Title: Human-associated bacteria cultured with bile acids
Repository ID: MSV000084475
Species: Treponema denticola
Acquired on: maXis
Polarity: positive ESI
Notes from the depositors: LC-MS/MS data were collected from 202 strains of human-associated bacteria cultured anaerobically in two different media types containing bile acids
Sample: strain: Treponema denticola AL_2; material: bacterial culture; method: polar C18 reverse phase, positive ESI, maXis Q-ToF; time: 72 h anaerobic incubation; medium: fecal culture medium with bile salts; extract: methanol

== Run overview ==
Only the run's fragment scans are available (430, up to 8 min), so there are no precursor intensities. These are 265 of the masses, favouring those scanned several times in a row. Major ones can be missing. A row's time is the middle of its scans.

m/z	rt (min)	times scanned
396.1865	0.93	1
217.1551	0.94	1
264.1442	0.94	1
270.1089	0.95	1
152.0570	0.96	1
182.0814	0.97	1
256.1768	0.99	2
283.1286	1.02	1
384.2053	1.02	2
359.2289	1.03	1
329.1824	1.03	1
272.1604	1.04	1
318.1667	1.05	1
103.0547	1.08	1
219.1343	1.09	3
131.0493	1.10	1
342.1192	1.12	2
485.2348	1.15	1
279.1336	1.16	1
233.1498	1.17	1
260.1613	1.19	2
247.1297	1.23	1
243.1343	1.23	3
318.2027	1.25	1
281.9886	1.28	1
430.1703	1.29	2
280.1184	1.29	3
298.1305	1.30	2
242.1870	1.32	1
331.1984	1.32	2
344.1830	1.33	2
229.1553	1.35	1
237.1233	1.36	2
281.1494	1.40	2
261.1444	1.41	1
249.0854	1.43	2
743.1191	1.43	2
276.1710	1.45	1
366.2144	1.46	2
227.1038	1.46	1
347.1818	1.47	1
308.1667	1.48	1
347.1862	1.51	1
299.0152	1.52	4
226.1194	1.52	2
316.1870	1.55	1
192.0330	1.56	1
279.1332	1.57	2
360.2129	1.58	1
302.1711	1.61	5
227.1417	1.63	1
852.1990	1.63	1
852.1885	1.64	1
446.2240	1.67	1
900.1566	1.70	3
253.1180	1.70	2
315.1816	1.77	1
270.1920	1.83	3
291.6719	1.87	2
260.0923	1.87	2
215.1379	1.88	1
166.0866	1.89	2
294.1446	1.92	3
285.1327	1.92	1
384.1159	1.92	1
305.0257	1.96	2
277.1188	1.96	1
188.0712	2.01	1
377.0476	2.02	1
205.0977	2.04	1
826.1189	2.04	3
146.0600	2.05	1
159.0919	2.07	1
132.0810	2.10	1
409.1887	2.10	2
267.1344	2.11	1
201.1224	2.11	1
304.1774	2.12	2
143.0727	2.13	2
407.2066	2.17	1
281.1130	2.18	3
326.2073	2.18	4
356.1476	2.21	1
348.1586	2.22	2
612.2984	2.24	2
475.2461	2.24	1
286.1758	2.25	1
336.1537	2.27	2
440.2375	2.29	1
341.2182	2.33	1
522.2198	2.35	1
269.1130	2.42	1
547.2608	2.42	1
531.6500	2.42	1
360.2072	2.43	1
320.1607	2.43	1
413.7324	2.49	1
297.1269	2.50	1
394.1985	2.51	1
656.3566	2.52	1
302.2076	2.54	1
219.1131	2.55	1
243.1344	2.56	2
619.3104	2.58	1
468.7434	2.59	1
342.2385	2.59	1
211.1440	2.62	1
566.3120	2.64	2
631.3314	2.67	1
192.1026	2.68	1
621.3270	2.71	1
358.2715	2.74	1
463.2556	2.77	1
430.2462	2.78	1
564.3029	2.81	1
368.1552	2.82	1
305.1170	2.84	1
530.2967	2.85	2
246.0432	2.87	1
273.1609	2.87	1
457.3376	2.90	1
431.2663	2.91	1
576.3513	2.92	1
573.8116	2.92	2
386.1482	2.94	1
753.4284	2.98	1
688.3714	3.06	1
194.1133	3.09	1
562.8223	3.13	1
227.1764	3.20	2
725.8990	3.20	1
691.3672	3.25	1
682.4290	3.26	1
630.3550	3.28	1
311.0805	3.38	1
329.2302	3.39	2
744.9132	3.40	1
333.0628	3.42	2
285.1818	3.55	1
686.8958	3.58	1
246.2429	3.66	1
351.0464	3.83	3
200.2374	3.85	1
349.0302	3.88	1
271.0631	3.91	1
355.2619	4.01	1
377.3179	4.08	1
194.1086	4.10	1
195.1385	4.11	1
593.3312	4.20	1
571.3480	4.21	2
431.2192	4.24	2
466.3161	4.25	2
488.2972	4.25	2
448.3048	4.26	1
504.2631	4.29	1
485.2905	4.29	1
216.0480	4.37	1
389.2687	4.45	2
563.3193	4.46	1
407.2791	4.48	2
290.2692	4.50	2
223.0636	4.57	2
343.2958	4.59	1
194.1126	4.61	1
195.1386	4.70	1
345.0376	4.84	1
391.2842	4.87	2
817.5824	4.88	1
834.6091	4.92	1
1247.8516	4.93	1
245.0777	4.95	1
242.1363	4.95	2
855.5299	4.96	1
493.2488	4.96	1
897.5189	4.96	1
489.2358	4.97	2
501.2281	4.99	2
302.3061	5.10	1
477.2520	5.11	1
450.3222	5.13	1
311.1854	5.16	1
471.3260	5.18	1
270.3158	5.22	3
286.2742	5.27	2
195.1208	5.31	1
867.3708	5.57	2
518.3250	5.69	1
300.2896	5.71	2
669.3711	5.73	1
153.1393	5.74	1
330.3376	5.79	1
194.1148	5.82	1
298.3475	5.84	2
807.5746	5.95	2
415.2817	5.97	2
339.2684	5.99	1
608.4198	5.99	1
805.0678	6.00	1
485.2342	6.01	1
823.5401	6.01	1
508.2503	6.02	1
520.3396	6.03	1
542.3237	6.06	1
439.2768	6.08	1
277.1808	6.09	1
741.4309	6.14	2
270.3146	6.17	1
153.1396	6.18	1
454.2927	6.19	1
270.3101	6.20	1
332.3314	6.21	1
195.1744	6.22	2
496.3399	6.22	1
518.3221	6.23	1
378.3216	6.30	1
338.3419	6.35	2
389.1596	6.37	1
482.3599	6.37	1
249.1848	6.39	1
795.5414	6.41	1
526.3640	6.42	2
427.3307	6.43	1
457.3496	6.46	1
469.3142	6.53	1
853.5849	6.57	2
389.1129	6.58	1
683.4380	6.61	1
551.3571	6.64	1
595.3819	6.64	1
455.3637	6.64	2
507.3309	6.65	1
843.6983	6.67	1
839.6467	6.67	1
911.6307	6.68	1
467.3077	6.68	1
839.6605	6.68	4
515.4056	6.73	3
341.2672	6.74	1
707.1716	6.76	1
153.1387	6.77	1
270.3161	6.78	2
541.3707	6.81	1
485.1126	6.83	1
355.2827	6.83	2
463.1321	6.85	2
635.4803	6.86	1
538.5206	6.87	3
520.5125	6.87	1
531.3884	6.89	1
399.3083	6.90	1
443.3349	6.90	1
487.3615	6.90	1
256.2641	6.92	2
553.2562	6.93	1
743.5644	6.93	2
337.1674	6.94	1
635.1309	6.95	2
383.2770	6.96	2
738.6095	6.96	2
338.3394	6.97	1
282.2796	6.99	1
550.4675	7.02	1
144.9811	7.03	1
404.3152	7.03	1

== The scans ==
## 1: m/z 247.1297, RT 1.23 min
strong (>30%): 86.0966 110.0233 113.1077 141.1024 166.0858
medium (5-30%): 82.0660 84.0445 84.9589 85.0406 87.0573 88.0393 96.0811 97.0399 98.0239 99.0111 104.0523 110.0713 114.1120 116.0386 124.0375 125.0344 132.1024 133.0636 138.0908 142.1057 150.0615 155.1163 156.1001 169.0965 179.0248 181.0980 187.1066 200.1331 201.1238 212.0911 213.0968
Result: [M+H]+ of C10H18N2O5; a weak lead is aspartylleucine, CC(C)CC(NC(=O)C(N)CC(=O)O)C(=O)O or something close to it. Class: Carboxylic acids and derivatives.
Peak formulas, by exact mass:
- 212.0911 C10H14NO4+
- 201.1238 C9H17N2O3+
- 187.1066 C8H15N2O3+
- 181.0980 C9H13N2O2+
- 169.0965 C8H13N2O2+
- 166.0858 C9H12NO2+
- 141.1024 C7H13N2O+
- 138.0908 C8H12NO+
- 132.1024 C6H14NO2+
- 125.0344 C5H5N2O2+
- 113.1077 C6H13N2+
- 110.0233 C5H4NO2+
- 98.0239 C4H4NO2+
- 97.0399 C4H5N2O+
- 96.0811 C6H10N+
- 88.0393 C3H6NO2+
- 86.0966 C5H12N+
- 84.0445 C4H6NO+
- 82.0660 C5H8N+

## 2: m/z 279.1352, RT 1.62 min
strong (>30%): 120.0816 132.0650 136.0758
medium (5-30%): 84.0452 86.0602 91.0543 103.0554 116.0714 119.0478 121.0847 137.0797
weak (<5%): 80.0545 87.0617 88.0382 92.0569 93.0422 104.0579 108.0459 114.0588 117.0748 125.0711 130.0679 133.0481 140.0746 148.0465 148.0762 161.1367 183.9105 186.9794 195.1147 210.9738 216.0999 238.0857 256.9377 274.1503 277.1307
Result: [M+H]+ of C14H18N2O4; a weak lead is tyrosyl-proline, NC(Cc1ccc(O)cc1)C(=O)N1CCCC1C(=O)O or something close to it. Class: Carboxylic acids and derivatives.
Peak formulas, by exact mass:
- 136.0758 C8H10NO+
- 132.0650 C5H10NO3+
- 120.0816 C8H10N+
- 116.0714 C5H10NO2+
- 91.0543 C7H7+
- 86.0602 C4H8NO+
- 84.0452 C4H6NO+

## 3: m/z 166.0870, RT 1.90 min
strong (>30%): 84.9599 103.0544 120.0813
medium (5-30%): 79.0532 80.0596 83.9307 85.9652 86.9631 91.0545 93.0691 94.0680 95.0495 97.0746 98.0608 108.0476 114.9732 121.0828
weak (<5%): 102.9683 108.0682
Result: [M+H]+ of C9H11NO2, probably Phenylalanine, NC(Cc1ccccc1)C(=O)O.
Chance of each structure for C9H11NO2 [M+H]+:
- Phenylalanine, NC(Cc1ccccc1)C(=O)O 0.86
- not listed 0.14
Peak formulas, by exact mass:
- 120.0813 C8H10N+ phenylalanine immonium
- 103.0544 C8H7+
- 98.0608 C5H8NO+
- 95.0495 C6H7O+
- 93.0691 C7H9+
- 91.0545 C7H7+ benzyl/tropylium
- 79.0532 C6H7+

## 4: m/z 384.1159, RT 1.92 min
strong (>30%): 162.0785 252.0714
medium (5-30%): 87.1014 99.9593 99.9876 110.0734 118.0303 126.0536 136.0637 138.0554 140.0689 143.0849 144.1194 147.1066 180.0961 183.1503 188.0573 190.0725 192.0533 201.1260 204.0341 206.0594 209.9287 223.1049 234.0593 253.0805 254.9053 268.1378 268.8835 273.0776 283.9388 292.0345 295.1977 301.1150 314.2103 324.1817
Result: [M+H]+ of C14H17N5O8; best candidate, uncertain: S-N6-succinyladenosine, O=C(O)CC(Nc1ncnc2c1ncn2C1OC(CO)C(O)C1O)C(=O)O.
Chance of each structure for C14H17N5O8 [M+H]+:
- S-N6-succinyladenosine, O=C(O)CC(Nc1ncnc2c1ncn2C1OC(CO)C(O)C1O)C(=O)O 0.51
- not listed 0.49
Peak formulas, by exact mass:
- 301.1150 C11H17N4O6+
- 234.0593 C6H10N4O6+•
- 192.0533 C9H8N2O3+•
- 190.0725 C8H8N5O+
- 188.0573 C8H6N5O+
- 162.0785 C9H10N2O+•
- 143.0849 C11H11+
- 140.0689 C5H8N4O+•
- 138.0554 C7H8NO2+
- 136.0637 C7H8N2O+•

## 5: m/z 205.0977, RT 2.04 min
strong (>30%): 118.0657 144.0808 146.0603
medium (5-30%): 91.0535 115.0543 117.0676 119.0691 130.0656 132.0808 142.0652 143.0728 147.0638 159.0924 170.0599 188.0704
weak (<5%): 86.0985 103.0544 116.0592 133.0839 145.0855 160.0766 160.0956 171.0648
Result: [M+H]+, C11H12N2O2, NC(Cc1c[nH]c2ccccc12)C(=O)O, Tryptophan [level 2]. Belongs to Organoheterocyclic compounds > Indoles and derivatives.
Peak formulas, by exact mass:
- 188.0704 C11H10NO2+
- 170.0599 C11H8NO+
- 160.0766 C10H10NO+
- 159.0924 C10H11N2+ tryptophan immonium
- 146.0603 C9H8NO+
- 144.0808 C10H10N+
- 143.0728 C10H9N+•
- 142.0652 C10H8N+
- 132.0808 C9H10N+
- 130.0656 C9H8N+ indolylmethyl (quinolinium)
- 118.0657 C8H8N+
- 115.0543 C9H7+
- 91.0535 C7H7+

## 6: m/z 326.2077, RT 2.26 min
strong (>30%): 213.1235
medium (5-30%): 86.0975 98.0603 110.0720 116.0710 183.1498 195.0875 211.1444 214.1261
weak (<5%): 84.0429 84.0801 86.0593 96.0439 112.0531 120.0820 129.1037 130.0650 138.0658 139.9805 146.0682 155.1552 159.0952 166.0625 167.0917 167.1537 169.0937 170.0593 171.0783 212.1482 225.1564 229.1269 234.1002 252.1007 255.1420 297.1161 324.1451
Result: [M+H]+ of C16H27N3O4; a weak lead is Ile-Pro-Pro, CCC(C)C(N)C(=O)N1CCCC1C(=O)N1CCCC1C(=O)O or something close to it. Class: Polypeptides.
Chance of each structure for C16H27N3O4 [M+H]+:
- Ile-Pro-Pro, CCC(C)C(N)C(=O)N1CCCC1C(=O)N1CCCC1C(=O)O 0.34
- Leu-Pro-Pro, CC(C)CC(N)C(=O)N1CCCC1C(=O)N1CCCC1C(=O)O 0.30
- not listed 0.36
Peak formulas, by exact mass:
- 213.1235 C10H17N2O3+
- 211.1444 C11H19N2O2+
- 183.1498 C10H19N2O+
- 130.0650 C9H8N+
- 116.0710 C5H10NO2+
- 110.0720 C5H8N3+
- 98.0603 C5H8NO+

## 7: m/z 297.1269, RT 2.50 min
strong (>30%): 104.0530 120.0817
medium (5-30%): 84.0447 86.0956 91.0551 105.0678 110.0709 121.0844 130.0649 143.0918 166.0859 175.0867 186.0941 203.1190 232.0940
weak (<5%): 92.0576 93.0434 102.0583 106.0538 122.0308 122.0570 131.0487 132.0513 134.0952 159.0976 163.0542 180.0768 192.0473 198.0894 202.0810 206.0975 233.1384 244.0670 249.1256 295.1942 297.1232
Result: Likely H-Met-Phe-OH, CSCCC(N)C(=O)NC(Cc1ccccc1)C(=O)O or a close isomer (C14H20N2O3S, [M+H]+). Class: Carboxylic acids and derivatives.
Chance of each structure for C14H20N2O3S [M+H]+:
- H-Met-Phe-OH, CSCCC(N)C(=O)NC(Cc1ccccc1)C(=O)O 0.46
- not listed 0.54
Peak formulas, by exact mass:
- 297.1232 C14H21N2O3S+ (precursor)
- 203.1190 C12H15N2O+
- 192.0473 C10H10NOS+
- 186.0941 C9H16NOS+
- 175.0867 C10H11N2O+
- 166.0859 C9H12NO2+
- 130.0649 C9H8N+
- 120.0817 C8H10N+
- 104.0530 C4H10NS+
- 91.0551 C7H7+
- 86.0956 C5H12N+
- 84.0447 C4H6NO+

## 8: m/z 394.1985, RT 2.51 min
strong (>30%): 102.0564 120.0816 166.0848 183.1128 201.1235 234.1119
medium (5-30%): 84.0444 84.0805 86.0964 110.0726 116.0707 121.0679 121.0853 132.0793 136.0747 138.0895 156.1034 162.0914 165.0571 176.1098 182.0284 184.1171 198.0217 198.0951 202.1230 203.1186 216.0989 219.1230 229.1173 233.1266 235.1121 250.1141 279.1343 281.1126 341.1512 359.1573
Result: Likely Glu-Val-Phe, CC(C)C(NC(=O)C(N)CCC(=O)O)C(=O)NC(Cc1ccccc1)C(=O)O or a close isomer (C19H27N3O6, [M+H]+). Class: Polypeptides.
Peak formulas, by exact mass:
- 341.1512 C19H21N2O4+
- 281.1126 C13H17N2O5+
- 279.1343 C14H19N2O4+
- 235.1121 C17H15O+
- 234.1119 C13H16NO3+
- 229.1173 C10H17N2O4+
- 219.1230 C10H19O5+
- 203.1186 C12H15N2O+
- 202.1230 C13H16NO+
- 201.1235 C9H17N2O3+
- 183.1128 C9H15N2O2+
- 162.0914 C10H12NO+
- 136.0747 C8H10NO+
- 120.0816 C8H10N+
- 116.0707 C5H10NO2+
- 86.0964 C5H12N+
- 84.0805 C5H10N+
- 84.0444 C4H6NO+

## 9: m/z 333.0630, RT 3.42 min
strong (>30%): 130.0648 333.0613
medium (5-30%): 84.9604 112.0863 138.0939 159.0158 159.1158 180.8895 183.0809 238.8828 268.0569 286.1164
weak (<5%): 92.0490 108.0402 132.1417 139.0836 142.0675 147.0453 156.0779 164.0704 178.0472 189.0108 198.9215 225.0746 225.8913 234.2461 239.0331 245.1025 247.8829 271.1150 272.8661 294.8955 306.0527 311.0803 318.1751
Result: Likely Sulfadimethoxine, COc1cc(NS(=O)(=O)c2ccc(N)cc2)nc(OC)n1 or a close isomer (C12H14N4O4S, [M+Na]+). Another ion of the same compound would help confirm this.
Peak formulas, by exact mass:
- 333.0613 C12H14N4NaO4S+ (precursor)
- 306.0527 C11H13N3NaO4S+
- 245.1025 C12H13N4O2+
- 239.0331 C7H10N3NaO3S+•
- 225.0746 C10H10N4NaO+
- 189.0108 C9H5N2OS+
- 178.0472 C7H9NNaO3+
- 164.0704 C9H10NO2+
- 156.0779 C9H11NNa+
- 142.0675 C7H12NS+
- 130.0648 C9H8N+
- 112.0863 C5H10N3+
- 92.0490 C6H6N+

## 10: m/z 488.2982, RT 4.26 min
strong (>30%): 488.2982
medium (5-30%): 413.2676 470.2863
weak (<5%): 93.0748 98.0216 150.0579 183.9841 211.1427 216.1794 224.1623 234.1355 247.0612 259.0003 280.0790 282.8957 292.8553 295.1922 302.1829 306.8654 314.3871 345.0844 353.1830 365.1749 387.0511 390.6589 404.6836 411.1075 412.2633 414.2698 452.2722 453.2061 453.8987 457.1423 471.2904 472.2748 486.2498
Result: [M+Na]+ of C26H43NO6; a weak lead is glycocholic acid, CC(CCC(=O)NCC(=O)O)C1CCC2C3C(O)CC4CC(O)CCC4(C)C3CC(O)C12C or something close to it. Class: Steroids and steroid derivatives.
Peak formulas, by exact mass:
- 488.2982 C26H43NNaO6+ (precursor)
- 470.2863 C26H41NNaO5+
- 280.0790 C11H15NNaO6+
- 247.0612 C13H11O5+
- 224.1623 C11H23NNaO2+
- 98.0216 C2H5NNaO2+

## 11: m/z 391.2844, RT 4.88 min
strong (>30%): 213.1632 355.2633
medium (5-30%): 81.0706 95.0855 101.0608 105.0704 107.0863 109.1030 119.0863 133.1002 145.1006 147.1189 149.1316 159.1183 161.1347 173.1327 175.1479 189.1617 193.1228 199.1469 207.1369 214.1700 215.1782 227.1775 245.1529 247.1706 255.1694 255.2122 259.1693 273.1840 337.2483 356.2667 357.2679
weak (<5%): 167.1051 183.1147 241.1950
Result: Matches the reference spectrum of cholic acid. Formula C24H40O5, ion [M+H-H2O]+, structure CC(CCC(=O)O)C1CCC2C3C(O)CC4CC(O)CCC4(C)C3CC(O)C12C. Alternative with the same formula: CC(CCC(=O)O)C1CCC2(O)C3C(O)CC4CC(O)CCC4(C)C3CCC12C. (Lipids and lipid-like molecules > Steroids and steroid derivatives).
Peak formulas, by exact mass:
- 355.2633 C24H35O2+
- 273.1840 C18H25O2+
- 259.1693 C17H23O2+
- 255.2122 C19H27+
- 247.1706 C16H23O2+
- 245.1529 C16H21O2+
- 241.1950 C18H25+
- 215.1782 C16H23+
- 213.1632 C16H21+
- 207.1369 C13H19O2+
- 193.1228 C12H17O2+
- 175.1479 C13H19+
- 173.1327 C13H17+
- 149.1316 C11H17+
- 145.1006 C11H13+
- 133.1002 C10H13+
- 119.0863 C9H11+
- 107.0863 C8H11+
- 105.0704 C8H9+
- 95.0855 C7H11+

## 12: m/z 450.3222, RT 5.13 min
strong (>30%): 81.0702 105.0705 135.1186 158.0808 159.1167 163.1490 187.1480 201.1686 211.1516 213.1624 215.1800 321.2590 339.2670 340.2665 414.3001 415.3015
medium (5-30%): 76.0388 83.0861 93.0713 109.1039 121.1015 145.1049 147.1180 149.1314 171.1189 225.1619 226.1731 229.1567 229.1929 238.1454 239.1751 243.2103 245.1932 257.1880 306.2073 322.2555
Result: glycodeoxycholic acid, CC(CCC(=O)NCC(=O)O)C1CCC2C3CCC4CC(O)CCC4(C)C3CC(O)C12C or a close isomer (C26H43NO5, [M+H]+). Class: Steroids and steroid derivatives.
Chance of each structure for C26H43NO5 [M+H]+:
- glycodeoxycholic acid, CC(CCC(=O)NCC(=O)O)C1CCC2C3CCC4CC(O)CCC4(C)C3CC(O)C12C 0.46
- Glycoursodeoxycholic acid, CC(CCC(=O)NCC(=O)O)C1CCC2C3C(O)CC4CC(O)CCC4(C)C3CCC12C 0.11
- Glycohyodeoxycholic acid, CC(CCC(=O)NCC(=O)O)C1CCC2C3CC(O)C4CC(O)CCC4(C)C3CCC12C 0.05
- not listed 0.38
Peak formulas, by exact mass:
- 414.3001 C26H40NO3+
- 339.2670 C24H35O+
- 321.2590 C24H33+
- 306.2073 C18H28NO3+
- 243.2103 C18H27+
- 215.1800 C16H23+
- 187.1480 C14H19+
- 163.1490 C12H19+
- 159.1167 C12H15+
- 158.0808 C7H12NO3+
- 121.1015 C9H13+
- 105.0705 C8H9+
- 83.0861 C6H11+
- 81.0702 C6H9+
- 76.0388 C2H6NO2+

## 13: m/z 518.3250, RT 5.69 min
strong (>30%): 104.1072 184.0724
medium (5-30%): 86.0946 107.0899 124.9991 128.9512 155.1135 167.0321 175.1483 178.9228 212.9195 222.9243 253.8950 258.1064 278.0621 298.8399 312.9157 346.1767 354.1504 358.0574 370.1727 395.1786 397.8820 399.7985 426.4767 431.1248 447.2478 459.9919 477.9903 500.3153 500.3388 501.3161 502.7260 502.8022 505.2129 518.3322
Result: Level 3: LPC 18:3 | C26H48NO7P | [M+H]+.
Peak formulas, by exact mass:
- 500.3153 C26H47NO6P+
- 346.1767 C16H29NO5P+
- 184.0724 C5H15NO4P+
- 175.1483 C13H19+
- 124.9991 C2H6O4P+
- 104.1072 C5H14NO+

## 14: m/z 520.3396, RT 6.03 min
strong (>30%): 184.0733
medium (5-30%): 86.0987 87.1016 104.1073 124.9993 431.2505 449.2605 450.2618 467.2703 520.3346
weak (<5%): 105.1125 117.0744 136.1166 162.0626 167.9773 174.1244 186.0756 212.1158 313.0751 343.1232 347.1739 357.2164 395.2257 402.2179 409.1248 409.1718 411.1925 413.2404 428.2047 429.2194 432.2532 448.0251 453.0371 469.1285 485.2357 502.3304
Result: Fragments are those of a lysophosphatidylcholine. Mass fits LPC 18:2, C26H50NO7P, as [M+H]+.
Peak formulas, by exact mass:
- 520.3346 C26H51NO7P+ (precursor)
- 502.3304 C26H49NO6P+
- 184.0733 C5H15NO4P+
- 124.9993 C2H6O4P+
- 104.1073 C5H14NO+

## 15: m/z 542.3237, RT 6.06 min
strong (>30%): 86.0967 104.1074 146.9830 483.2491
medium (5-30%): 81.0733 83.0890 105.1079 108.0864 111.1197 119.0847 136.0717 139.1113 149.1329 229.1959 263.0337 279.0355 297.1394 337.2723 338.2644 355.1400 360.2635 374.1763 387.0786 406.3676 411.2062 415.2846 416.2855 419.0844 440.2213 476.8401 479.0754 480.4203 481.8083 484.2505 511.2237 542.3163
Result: Elutes with scan 14, and together they fit one molecule, C26H50NO7P, as [M+H]+ there and [M+Na]+ here. Going by this scan only: A weak lead: LPC 20:5, C28H48NO7P, [M+H]+.
Peak formulas, by exact mass:
- 483.2491 C25H40O7P+
- 440.2213 C22H35NO6P+
- 415.2846 C26H39O4+
- 411.2062 C25H32O3P+
- 406.3676 C26H48NO2+
- 337.2723 C21H37O3+
- 229.1959 C17H25+
- 149.1329 C11H17+
- 139.1113 C9H15O+
- 119.0847 C9H11+
- 104.1074 C5H14NO+
- 86.0967 C5H12N+

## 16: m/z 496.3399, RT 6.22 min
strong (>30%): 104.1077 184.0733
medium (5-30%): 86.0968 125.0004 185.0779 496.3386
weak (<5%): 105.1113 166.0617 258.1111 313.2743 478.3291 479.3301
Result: [M+H]+ of LPC 16:0, C24H50NO7P (rule-based lipid annotation).
Peak formulas, by exact mass:
- 496.3386 C24H51NO7P+ (precursor)
- 478.3291 C24H49NO6P+
- 313.2743 C19H37O3+
- 184.0733 C5H15NO4P+
- 125.0004 C2H6O4P+
- 104.1077 C5H14NO+
- 86.0968 C5H12N+

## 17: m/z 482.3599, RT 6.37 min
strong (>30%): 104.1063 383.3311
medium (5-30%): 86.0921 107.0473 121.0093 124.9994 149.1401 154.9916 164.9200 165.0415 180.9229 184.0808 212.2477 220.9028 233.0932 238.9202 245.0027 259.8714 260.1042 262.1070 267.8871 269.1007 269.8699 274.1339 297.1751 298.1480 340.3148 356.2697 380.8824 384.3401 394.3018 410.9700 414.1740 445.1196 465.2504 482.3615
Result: Probably LPC O-16:0, C24H52NO6P, as [M+H]+. This scan alone may not settle the call.
Peak formulas, by exact mass:
- 482.3615 C24H53NO6P+ (precursor)
- 233.0932 C10H18O4P+
- 124.9994 C2H6O4P+
- 104.1063 C5H14NO+

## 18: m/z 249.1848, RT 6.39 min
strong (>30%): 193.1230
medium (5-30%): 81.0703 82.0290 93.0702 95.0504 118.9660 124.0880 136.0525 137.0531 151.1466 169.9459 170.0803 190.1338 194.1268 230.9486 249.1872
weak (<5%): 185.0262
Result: [M+H]+ of C16H24O2; best candidate, uncertain: 3',5'-Bis(tert-butyl)-4'-hydroxyacetophenone, CC(=O)c1cc(C(C)(C)C)c(O)c(C(C)(C)C)c1. This scan alone may not settle the call.
Chance of each structure for C16H24O2 [M+H]+:
- 3',5'-Bis(tert-butyl)-4'-hydroxyacetophenone, CC(=O)c1cc(C(C)(C)C)c(O)c(C(C)(C)C)c1 0.62
- not listed 0.38
Peak formulas, by exact mass:
- 249.1872 C16H25O2+ (precursor)
- 193.1230 C12H17O2+
- 136.0525 C8H8O2+•
- 93.0702 C7H9+
- 81.0703 C6H9+

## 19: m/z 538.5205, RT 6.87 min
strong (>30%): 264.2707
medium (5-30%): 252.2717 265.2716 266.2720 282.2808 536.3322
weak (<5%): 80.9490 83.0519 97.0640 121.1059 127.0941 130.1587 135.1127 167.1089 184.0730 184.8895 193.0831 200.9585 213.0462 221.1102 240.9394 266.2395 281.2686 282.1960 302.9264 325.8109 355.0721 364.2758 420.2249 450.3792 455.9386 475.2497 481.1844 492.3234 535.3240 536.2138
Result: [M+H]+ of Cer 18:1;O2/16:0, C34H67NO3 (rule-based lipid annotation).
Peak formulas, by exact mass:
- 282.2808 C18H36NO+
- 97.0640 C6H9O+

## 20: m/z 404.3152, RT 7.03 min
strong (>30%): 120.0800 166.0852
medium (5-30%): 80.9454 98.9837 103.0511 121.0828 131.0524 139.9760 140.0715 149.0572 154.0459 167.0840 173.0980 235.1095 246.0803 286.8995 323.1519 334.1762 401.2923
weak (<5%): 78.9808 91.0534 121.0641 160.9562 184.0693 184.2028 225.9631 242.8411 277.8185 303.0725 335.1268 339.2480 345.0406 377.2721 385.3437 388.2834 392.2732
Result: [M+H]+ of C25H41NO3; a weak lead is Phe-C16:0, CCCCCCCCCCCCCCCC(=O)NC(Cc1ccccc1)C(=O)O or something close to it. Class: Carboxylic acids and derivatives.
Peak formulas, by exact mass:
- 388.2834 C24H38NO3+
- 140.0715 C7H10NO2+
- 121.0641 C8H9O+
- 120.0800 C8H10N+
- 91.0534 C7H7+

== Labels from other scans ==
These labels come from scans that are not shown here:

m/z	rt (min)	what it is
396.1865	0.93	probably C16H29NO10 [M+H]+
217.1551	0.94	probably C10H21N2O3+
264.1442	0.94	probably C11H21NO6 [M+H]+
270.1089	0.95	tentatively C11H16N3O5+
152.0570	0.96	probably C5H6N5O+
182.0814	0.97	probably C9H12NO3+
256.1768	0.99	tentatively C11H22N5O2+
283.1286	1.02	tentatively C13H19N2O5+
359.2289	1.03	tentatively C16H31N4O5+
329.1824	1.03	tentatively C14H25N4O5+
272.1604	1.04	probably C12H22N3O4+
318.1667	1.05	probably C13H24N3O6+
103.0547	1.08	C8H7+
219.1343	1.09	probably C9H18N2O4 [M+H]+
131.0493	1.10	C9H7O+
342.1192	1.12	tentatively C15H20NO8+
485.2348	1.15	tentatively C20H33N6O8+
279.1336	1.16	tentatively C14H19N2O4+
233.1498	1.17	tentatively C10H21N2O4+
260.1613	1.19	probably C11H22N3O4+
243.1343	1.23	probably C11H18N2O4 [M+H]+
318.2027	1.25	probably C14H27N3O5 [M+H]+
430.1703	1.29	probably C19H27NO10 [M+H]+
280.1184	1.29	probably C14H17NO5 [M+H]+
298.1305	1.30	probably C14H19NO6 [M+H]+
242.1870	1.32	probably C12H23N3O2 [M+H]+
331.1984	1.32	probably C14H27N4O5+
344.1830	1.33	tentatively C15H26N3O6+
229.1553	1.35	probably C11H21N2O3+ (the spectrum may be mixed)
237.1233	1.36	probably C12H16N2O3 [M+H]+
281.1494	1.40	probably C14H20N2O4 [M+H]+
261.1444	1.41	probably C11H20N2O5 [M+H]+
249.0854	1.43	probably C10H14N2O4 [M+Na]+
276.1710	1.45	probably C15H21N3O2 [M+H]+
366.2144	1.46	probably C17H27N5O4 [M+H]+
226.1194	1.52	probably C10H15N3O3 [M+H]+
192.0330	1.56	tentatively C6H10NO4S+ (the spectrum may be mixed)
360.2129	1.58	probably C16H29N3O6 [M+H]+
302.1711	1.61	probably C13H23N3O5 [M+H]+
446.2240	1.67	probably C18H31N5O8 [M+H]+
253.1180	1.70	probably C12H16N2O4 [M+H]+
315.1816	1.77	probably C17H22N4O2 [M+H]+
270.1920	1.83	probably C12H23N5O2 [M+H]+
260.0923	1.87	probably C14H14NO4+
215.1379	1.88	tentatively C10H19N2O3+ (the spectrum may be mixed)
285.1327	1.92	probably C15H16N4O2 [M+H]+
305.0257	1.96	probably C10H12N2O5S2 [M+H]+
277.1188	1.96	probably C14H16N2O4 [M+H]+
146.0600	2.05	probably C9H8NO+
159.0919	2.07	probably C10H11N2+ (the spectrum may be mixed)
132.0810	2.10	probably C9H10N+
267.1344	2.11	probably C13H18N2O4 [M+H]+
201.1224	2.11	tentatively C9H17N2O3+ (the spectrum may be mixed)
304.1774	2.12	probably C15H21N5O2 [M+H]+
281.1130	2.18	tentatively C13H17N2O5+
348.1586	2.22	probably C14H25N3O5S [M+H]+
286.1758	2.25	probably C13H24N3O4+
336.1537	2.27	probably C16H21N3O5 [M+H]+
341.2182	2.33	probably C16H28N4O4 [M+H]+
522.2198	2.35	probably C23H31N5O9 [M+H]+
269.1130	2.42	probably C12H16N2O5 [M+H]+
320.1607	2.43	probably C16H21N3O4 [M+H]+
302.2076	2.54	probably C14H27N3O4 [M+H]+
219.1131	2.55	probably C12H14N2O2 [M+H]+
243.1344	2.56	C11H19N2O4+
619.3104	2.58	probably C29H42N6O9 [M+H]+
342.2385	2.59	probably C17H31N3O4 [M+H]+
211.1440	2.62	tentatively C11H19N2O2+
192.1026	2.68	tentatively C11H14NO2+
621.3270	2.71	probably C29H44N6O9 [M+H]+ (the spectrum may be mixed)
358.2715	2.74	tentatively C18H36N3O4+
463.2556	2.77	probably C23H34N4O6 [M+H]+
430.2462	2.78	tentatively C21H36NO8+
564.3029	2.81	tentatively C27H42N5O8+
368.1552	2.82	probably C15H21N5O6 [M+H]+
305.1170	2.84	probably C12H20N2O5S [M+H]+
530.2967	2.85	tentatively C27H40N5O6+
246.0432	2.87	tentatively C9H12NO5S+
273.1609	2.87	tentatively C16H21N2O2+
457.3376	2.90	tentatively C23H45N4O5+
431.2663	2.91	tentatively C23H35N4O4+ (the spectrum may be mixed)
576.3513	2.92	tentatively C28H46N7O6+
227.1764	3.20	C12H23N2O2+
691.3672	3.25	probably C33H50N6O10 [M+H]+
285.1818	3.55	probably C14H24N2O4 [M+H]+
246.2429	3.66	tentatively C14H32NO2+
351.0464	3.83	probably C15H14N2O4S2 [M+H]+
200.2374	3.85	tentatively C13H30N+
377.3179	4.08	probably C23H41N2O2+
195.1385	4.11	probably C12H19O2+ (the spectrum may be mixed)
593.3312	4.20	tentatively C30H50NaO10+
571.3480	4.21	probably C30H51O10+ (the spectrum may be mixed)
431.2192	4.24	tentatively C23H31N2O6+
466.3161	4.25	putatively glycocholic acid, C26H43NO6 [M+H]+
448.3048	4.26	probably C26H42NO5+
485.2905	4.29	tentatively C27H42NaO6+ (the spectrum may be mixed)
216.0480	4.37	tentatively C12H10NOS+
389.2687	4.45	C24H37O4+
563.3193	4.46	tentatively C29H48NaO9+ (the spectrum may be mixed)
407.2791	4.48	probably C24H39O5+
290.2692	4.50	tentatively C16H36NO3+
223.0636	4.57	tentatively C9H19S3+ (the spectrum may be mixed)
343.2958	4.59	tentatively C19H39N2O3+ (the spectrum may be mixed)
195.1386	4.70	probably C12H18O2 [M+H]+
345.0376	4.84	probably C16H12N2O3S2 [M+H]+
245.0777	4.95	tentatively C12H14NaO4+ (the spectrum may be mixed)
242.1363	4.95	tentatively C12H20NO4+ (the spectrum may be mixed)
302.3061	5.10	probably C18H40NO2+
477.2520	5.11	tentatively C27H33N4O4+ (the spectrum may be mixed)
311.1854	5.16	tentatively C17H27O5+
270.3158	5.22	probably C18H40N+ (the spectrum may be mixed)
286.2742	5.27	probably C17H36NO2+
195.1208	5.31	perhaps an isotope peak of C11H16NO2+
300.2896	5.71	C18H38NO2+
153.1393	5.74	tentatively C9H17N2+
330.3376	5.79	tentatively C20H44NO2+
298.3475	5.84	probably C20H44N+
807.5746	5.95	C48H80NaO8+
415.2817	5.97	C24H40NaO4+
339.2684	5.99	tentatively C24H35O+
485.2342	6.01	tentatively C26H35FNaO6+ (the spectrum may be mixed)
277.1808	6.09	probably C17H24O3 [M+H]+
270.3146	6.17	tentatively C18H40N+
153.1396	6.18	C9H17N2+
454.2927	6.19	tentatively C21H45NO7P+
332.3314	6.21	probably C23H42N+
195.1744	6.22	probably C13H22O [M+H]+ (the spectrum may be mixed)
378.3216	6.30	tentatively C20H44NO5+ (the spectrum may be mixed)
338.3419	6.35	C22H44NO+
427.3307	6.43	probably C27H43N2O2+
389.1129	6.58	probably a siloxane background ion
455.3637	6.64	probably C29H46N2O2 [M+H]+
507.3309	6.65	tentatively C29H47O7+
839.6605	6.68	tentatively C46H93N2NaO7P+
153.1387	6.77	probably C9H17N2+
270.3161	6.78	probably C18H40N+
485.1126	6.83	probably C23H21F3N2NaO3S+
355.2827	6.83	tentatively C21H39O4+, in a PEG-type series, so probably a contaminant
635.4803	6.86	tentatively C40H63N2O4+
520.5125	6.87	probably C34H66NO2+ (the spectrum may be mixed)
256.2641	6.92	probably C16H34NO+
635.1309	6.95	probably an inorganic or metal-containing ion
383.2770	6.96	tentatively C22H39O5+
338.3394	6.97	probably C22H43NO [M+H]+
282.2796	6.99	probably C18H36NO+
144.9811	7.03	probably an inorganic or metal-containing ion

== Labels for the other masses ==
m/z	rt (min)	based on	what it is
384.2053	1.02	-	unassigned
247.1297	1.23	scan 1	tentatively aspartylleucine or an isomer, C10H18N2O5 [M+H]+
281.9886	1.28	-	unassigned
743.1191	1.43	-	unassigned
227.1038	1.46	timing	probably [M+H]+ of the molecule that gives 249.0854 (C10H14N2O4)
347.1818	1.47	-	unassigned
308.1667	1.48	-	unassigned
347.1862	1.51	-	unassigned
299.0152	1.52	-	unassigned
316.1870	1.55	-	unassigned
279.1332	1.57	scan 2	tentatively tyrosyl-proline or an isomer, C14H18N2O4 [M+H]+
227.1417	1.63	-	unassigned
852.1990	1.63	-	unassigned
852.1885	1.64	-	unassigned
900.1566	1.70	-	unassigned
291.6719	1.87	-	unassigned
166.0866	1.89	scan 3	likely Phenylalanine, C9H11NO2 [M+H]+
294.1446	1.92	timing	probably [M+NH4]+ of the molecule that gives 277.1188 (C14H16N2O4)
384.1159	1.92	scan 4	tentatively S-N6-succinyladenosine, C14H17N5O8 [M+H]+
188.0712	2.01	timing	probably [M+H-NH3]+ of the molecule that gives 205.0977 (putatively Tryptophan)
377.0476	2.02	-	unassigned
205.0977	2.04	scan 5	putatively Tryptophan, C11H12N2O2 [M+H]+
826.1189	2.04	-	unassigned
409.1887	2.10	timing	probably [2M+H]+ of the molecule that gives 205.0977 (putatively Tryptophan)
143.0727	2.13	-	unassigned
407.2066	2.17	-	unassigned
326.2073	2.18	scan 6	tentatively Ile-Pro-Pro or an isomer, C16H27N3O4 [M+H]+
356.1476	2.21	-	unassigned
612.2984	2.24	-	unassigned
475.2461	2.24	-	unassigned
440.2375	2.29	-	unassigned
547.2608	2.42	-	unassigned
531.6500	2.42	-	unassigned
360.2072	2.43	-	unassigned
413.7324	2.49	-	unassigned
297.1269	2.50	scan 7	likely H-Met-Phe-OH or an isomer, C14H20N2O3S [M+H]+
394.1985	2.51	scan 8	likely Glu-Val-Phe or an isomer, C19H27N3O6 [M+H]+
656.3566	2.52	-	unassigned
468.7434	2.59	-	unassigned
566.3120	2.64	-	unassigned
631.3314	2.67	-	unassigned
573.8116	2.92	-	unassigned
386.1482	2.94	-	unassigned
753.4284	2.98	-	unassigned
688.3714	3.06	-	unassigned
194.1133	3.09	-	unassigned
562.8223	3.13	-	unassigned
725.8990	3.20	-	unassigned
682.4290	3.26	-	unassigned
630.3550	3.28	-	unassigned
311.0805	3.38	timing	probably [M+H]+ of the molecule that gives 333.0628 (likely Sulfadimethoxine or an isomer), often an added standard
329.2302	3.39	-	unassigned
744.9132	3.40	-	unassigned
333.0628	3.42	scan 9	likely Sulfadimethoxine or an isomer, C12H14N4O4S [M+Na]+, often an added standard
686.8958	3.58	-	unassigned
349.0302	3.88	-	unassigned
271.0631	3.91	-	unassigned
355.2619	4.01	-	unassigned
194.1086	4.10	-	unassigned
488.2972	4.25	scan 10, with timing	probably [M+Na]+ of the molecule that gives 466.3161 (putatively glycocholic acid)
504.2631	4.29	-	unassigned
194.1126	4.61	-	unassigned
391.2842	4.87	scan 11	putatively cholic acid or an isomer, C24H40O5 [M+H-H2O]+
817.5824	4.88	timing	probably [2M+H]+ of the molecule that gives 391.2842 (putatively cholic acid or an isomer)
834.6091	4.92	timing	probably [2M+NH4]+ of the molecule that gives 391.2842 (putatively cholic acid or an isomer)
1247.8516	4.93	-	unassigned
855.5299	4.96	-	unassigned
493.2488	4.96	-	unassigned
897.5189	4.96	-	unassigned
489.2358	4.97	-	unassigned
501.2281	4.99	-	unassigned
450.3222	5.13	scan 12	glycodeoxycholic acid or an isomer, C26H43NO5 [M+H]+
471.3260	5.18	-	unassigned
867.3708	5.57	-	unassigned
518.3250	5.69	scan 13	LPC 18:3, C26H48NO7P [M+H]+
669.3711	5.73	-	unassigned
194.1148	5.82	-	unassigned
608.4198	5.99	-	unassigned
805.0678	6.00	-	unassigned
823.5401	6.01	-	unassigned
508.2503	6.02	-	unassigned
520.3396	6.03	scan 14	LPC 18:2, C26H50NO7P [M+H]+
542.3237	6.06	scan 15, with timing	tentatively LPC 20:5, C28H48NO7P [M+H]+, though it may just be [M+Na]+ of the molecule that gives 520.3396 (LPC 18:2)
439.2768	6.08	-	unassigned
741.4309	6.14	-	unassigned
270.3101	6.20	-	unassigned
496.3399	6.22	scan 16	LPC 16:0, C24H50NO7P [M+H]+
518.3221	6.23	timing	probably [M+Na]+ of the molecule that gives 496.3399 (LPC 16:0)
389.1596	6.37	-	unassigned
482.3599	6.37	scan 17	likely LPC O-16:0, C24H52NO6P [M+H]+
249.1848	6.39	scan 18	tentatively 3',5'-Bis(tert-butyl)-4'-hydroxyacetophenone, C16H24O2 [M+H]+, usually a lab contaminant
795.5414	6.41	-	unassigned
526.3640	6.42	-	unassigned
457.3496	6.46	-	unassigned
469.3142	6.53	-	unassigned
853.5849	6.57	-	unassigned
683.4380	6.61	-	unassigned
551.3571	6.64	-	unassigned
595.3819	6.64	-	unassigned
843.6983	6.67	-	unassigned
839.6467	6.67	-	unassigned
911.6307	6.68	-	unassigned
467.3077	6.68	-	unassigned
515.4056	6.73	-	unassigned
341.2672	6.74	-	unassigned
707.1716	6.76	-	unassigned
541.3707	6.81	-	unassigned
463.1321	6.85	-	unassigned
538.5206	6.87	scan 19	Cer 18:1;O2/16:0, C34H67NO3 [M+H]+
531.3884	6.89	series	probably a PEG-type polymer or detergent, in a series 44.026 Da apart in neutral mass
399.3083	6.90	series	probably a PEG-type polymer or detergent, in a series 44.026 Da apart in neutral mass
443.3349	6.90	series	probably a PEG-type polymer or detergent, in a series 44.026 Da apart in neutral mass
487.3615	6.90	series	probably a PEG-type polymer or detergent, in a series 44.026 Da apart in neutral mass
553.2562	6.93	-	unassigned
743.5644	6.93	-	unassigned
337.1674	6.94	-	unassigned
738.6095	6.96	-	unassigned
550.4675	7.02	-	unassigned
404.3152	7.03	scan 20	tentatively Phe-C16:0 or an isomer, C25H41NO3 [M+H]+

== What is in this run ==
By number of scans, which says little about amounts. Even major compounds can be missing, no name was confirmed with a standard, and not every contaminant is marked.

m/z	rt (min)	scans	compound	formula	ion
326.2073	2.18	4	tentatively Ile-Pro-Pro or an isomer	C16H27N3O4	[M+H]+
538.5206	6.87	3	Cer 18:1;O2/16:0	C34H67NO3	[M+H]+
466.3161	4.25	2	putatively glycocholic acid	C26H43NO6	[M+H]+
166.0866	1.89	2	likely Phenylalanine	C9H11NO2	[M+H]+
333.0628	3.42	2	likely Sulfadimethoxine or an isomer, often an added standard	C12H14N4O4S	[M+Na]+
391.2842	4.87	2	putatively cholic acid or an isomer	C24H40O5	[M+H-H2O]+
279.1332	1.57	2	tentatively tyrosyl-proline or an isomer	C14H18N2O4	[M+H]+
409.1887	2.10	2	putatively Tryptophan	C11H12N2O2	probably [2M+H]+
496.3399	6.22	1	LPC 16:0	C24H50NO7P	[M+H]+
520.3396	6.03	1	LPC 18:2	C26H50NO7P	[M+H]+
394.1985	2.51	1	likely Glu-Val-Phe or an isomer	C19H27N3O6	[M+H]+
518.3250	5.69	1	LPC 18:3	C26H48NO7P	[M+H]+
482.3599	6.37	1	likely LPC O-16:0	C24H52NO6P	[M+H]+
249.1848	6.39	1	tentatively 3',5'-Bis(tert-butyl)-4'-hydroxyacetophenone, usually a lab contaminant	C16H24O2	[M+H]+
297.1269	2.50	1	likely H-Met-Phe-OH or an isomer	C14H20N2O3S	[M+H]+
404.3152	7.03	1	tentatively Phe-C16:0 or an isomer	C25H41NO3	[M+H]+
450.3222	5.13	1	glycodeoxycholic acid or an isomer	C26H43NO5	[M+H]+
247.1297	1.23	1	tentatively aspartylleucine or an isomer	C10H18N2O5	[M+H]+
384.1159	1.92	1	tentatively S-N6-succinyladenosine	C14H17N5O8	[M+H]+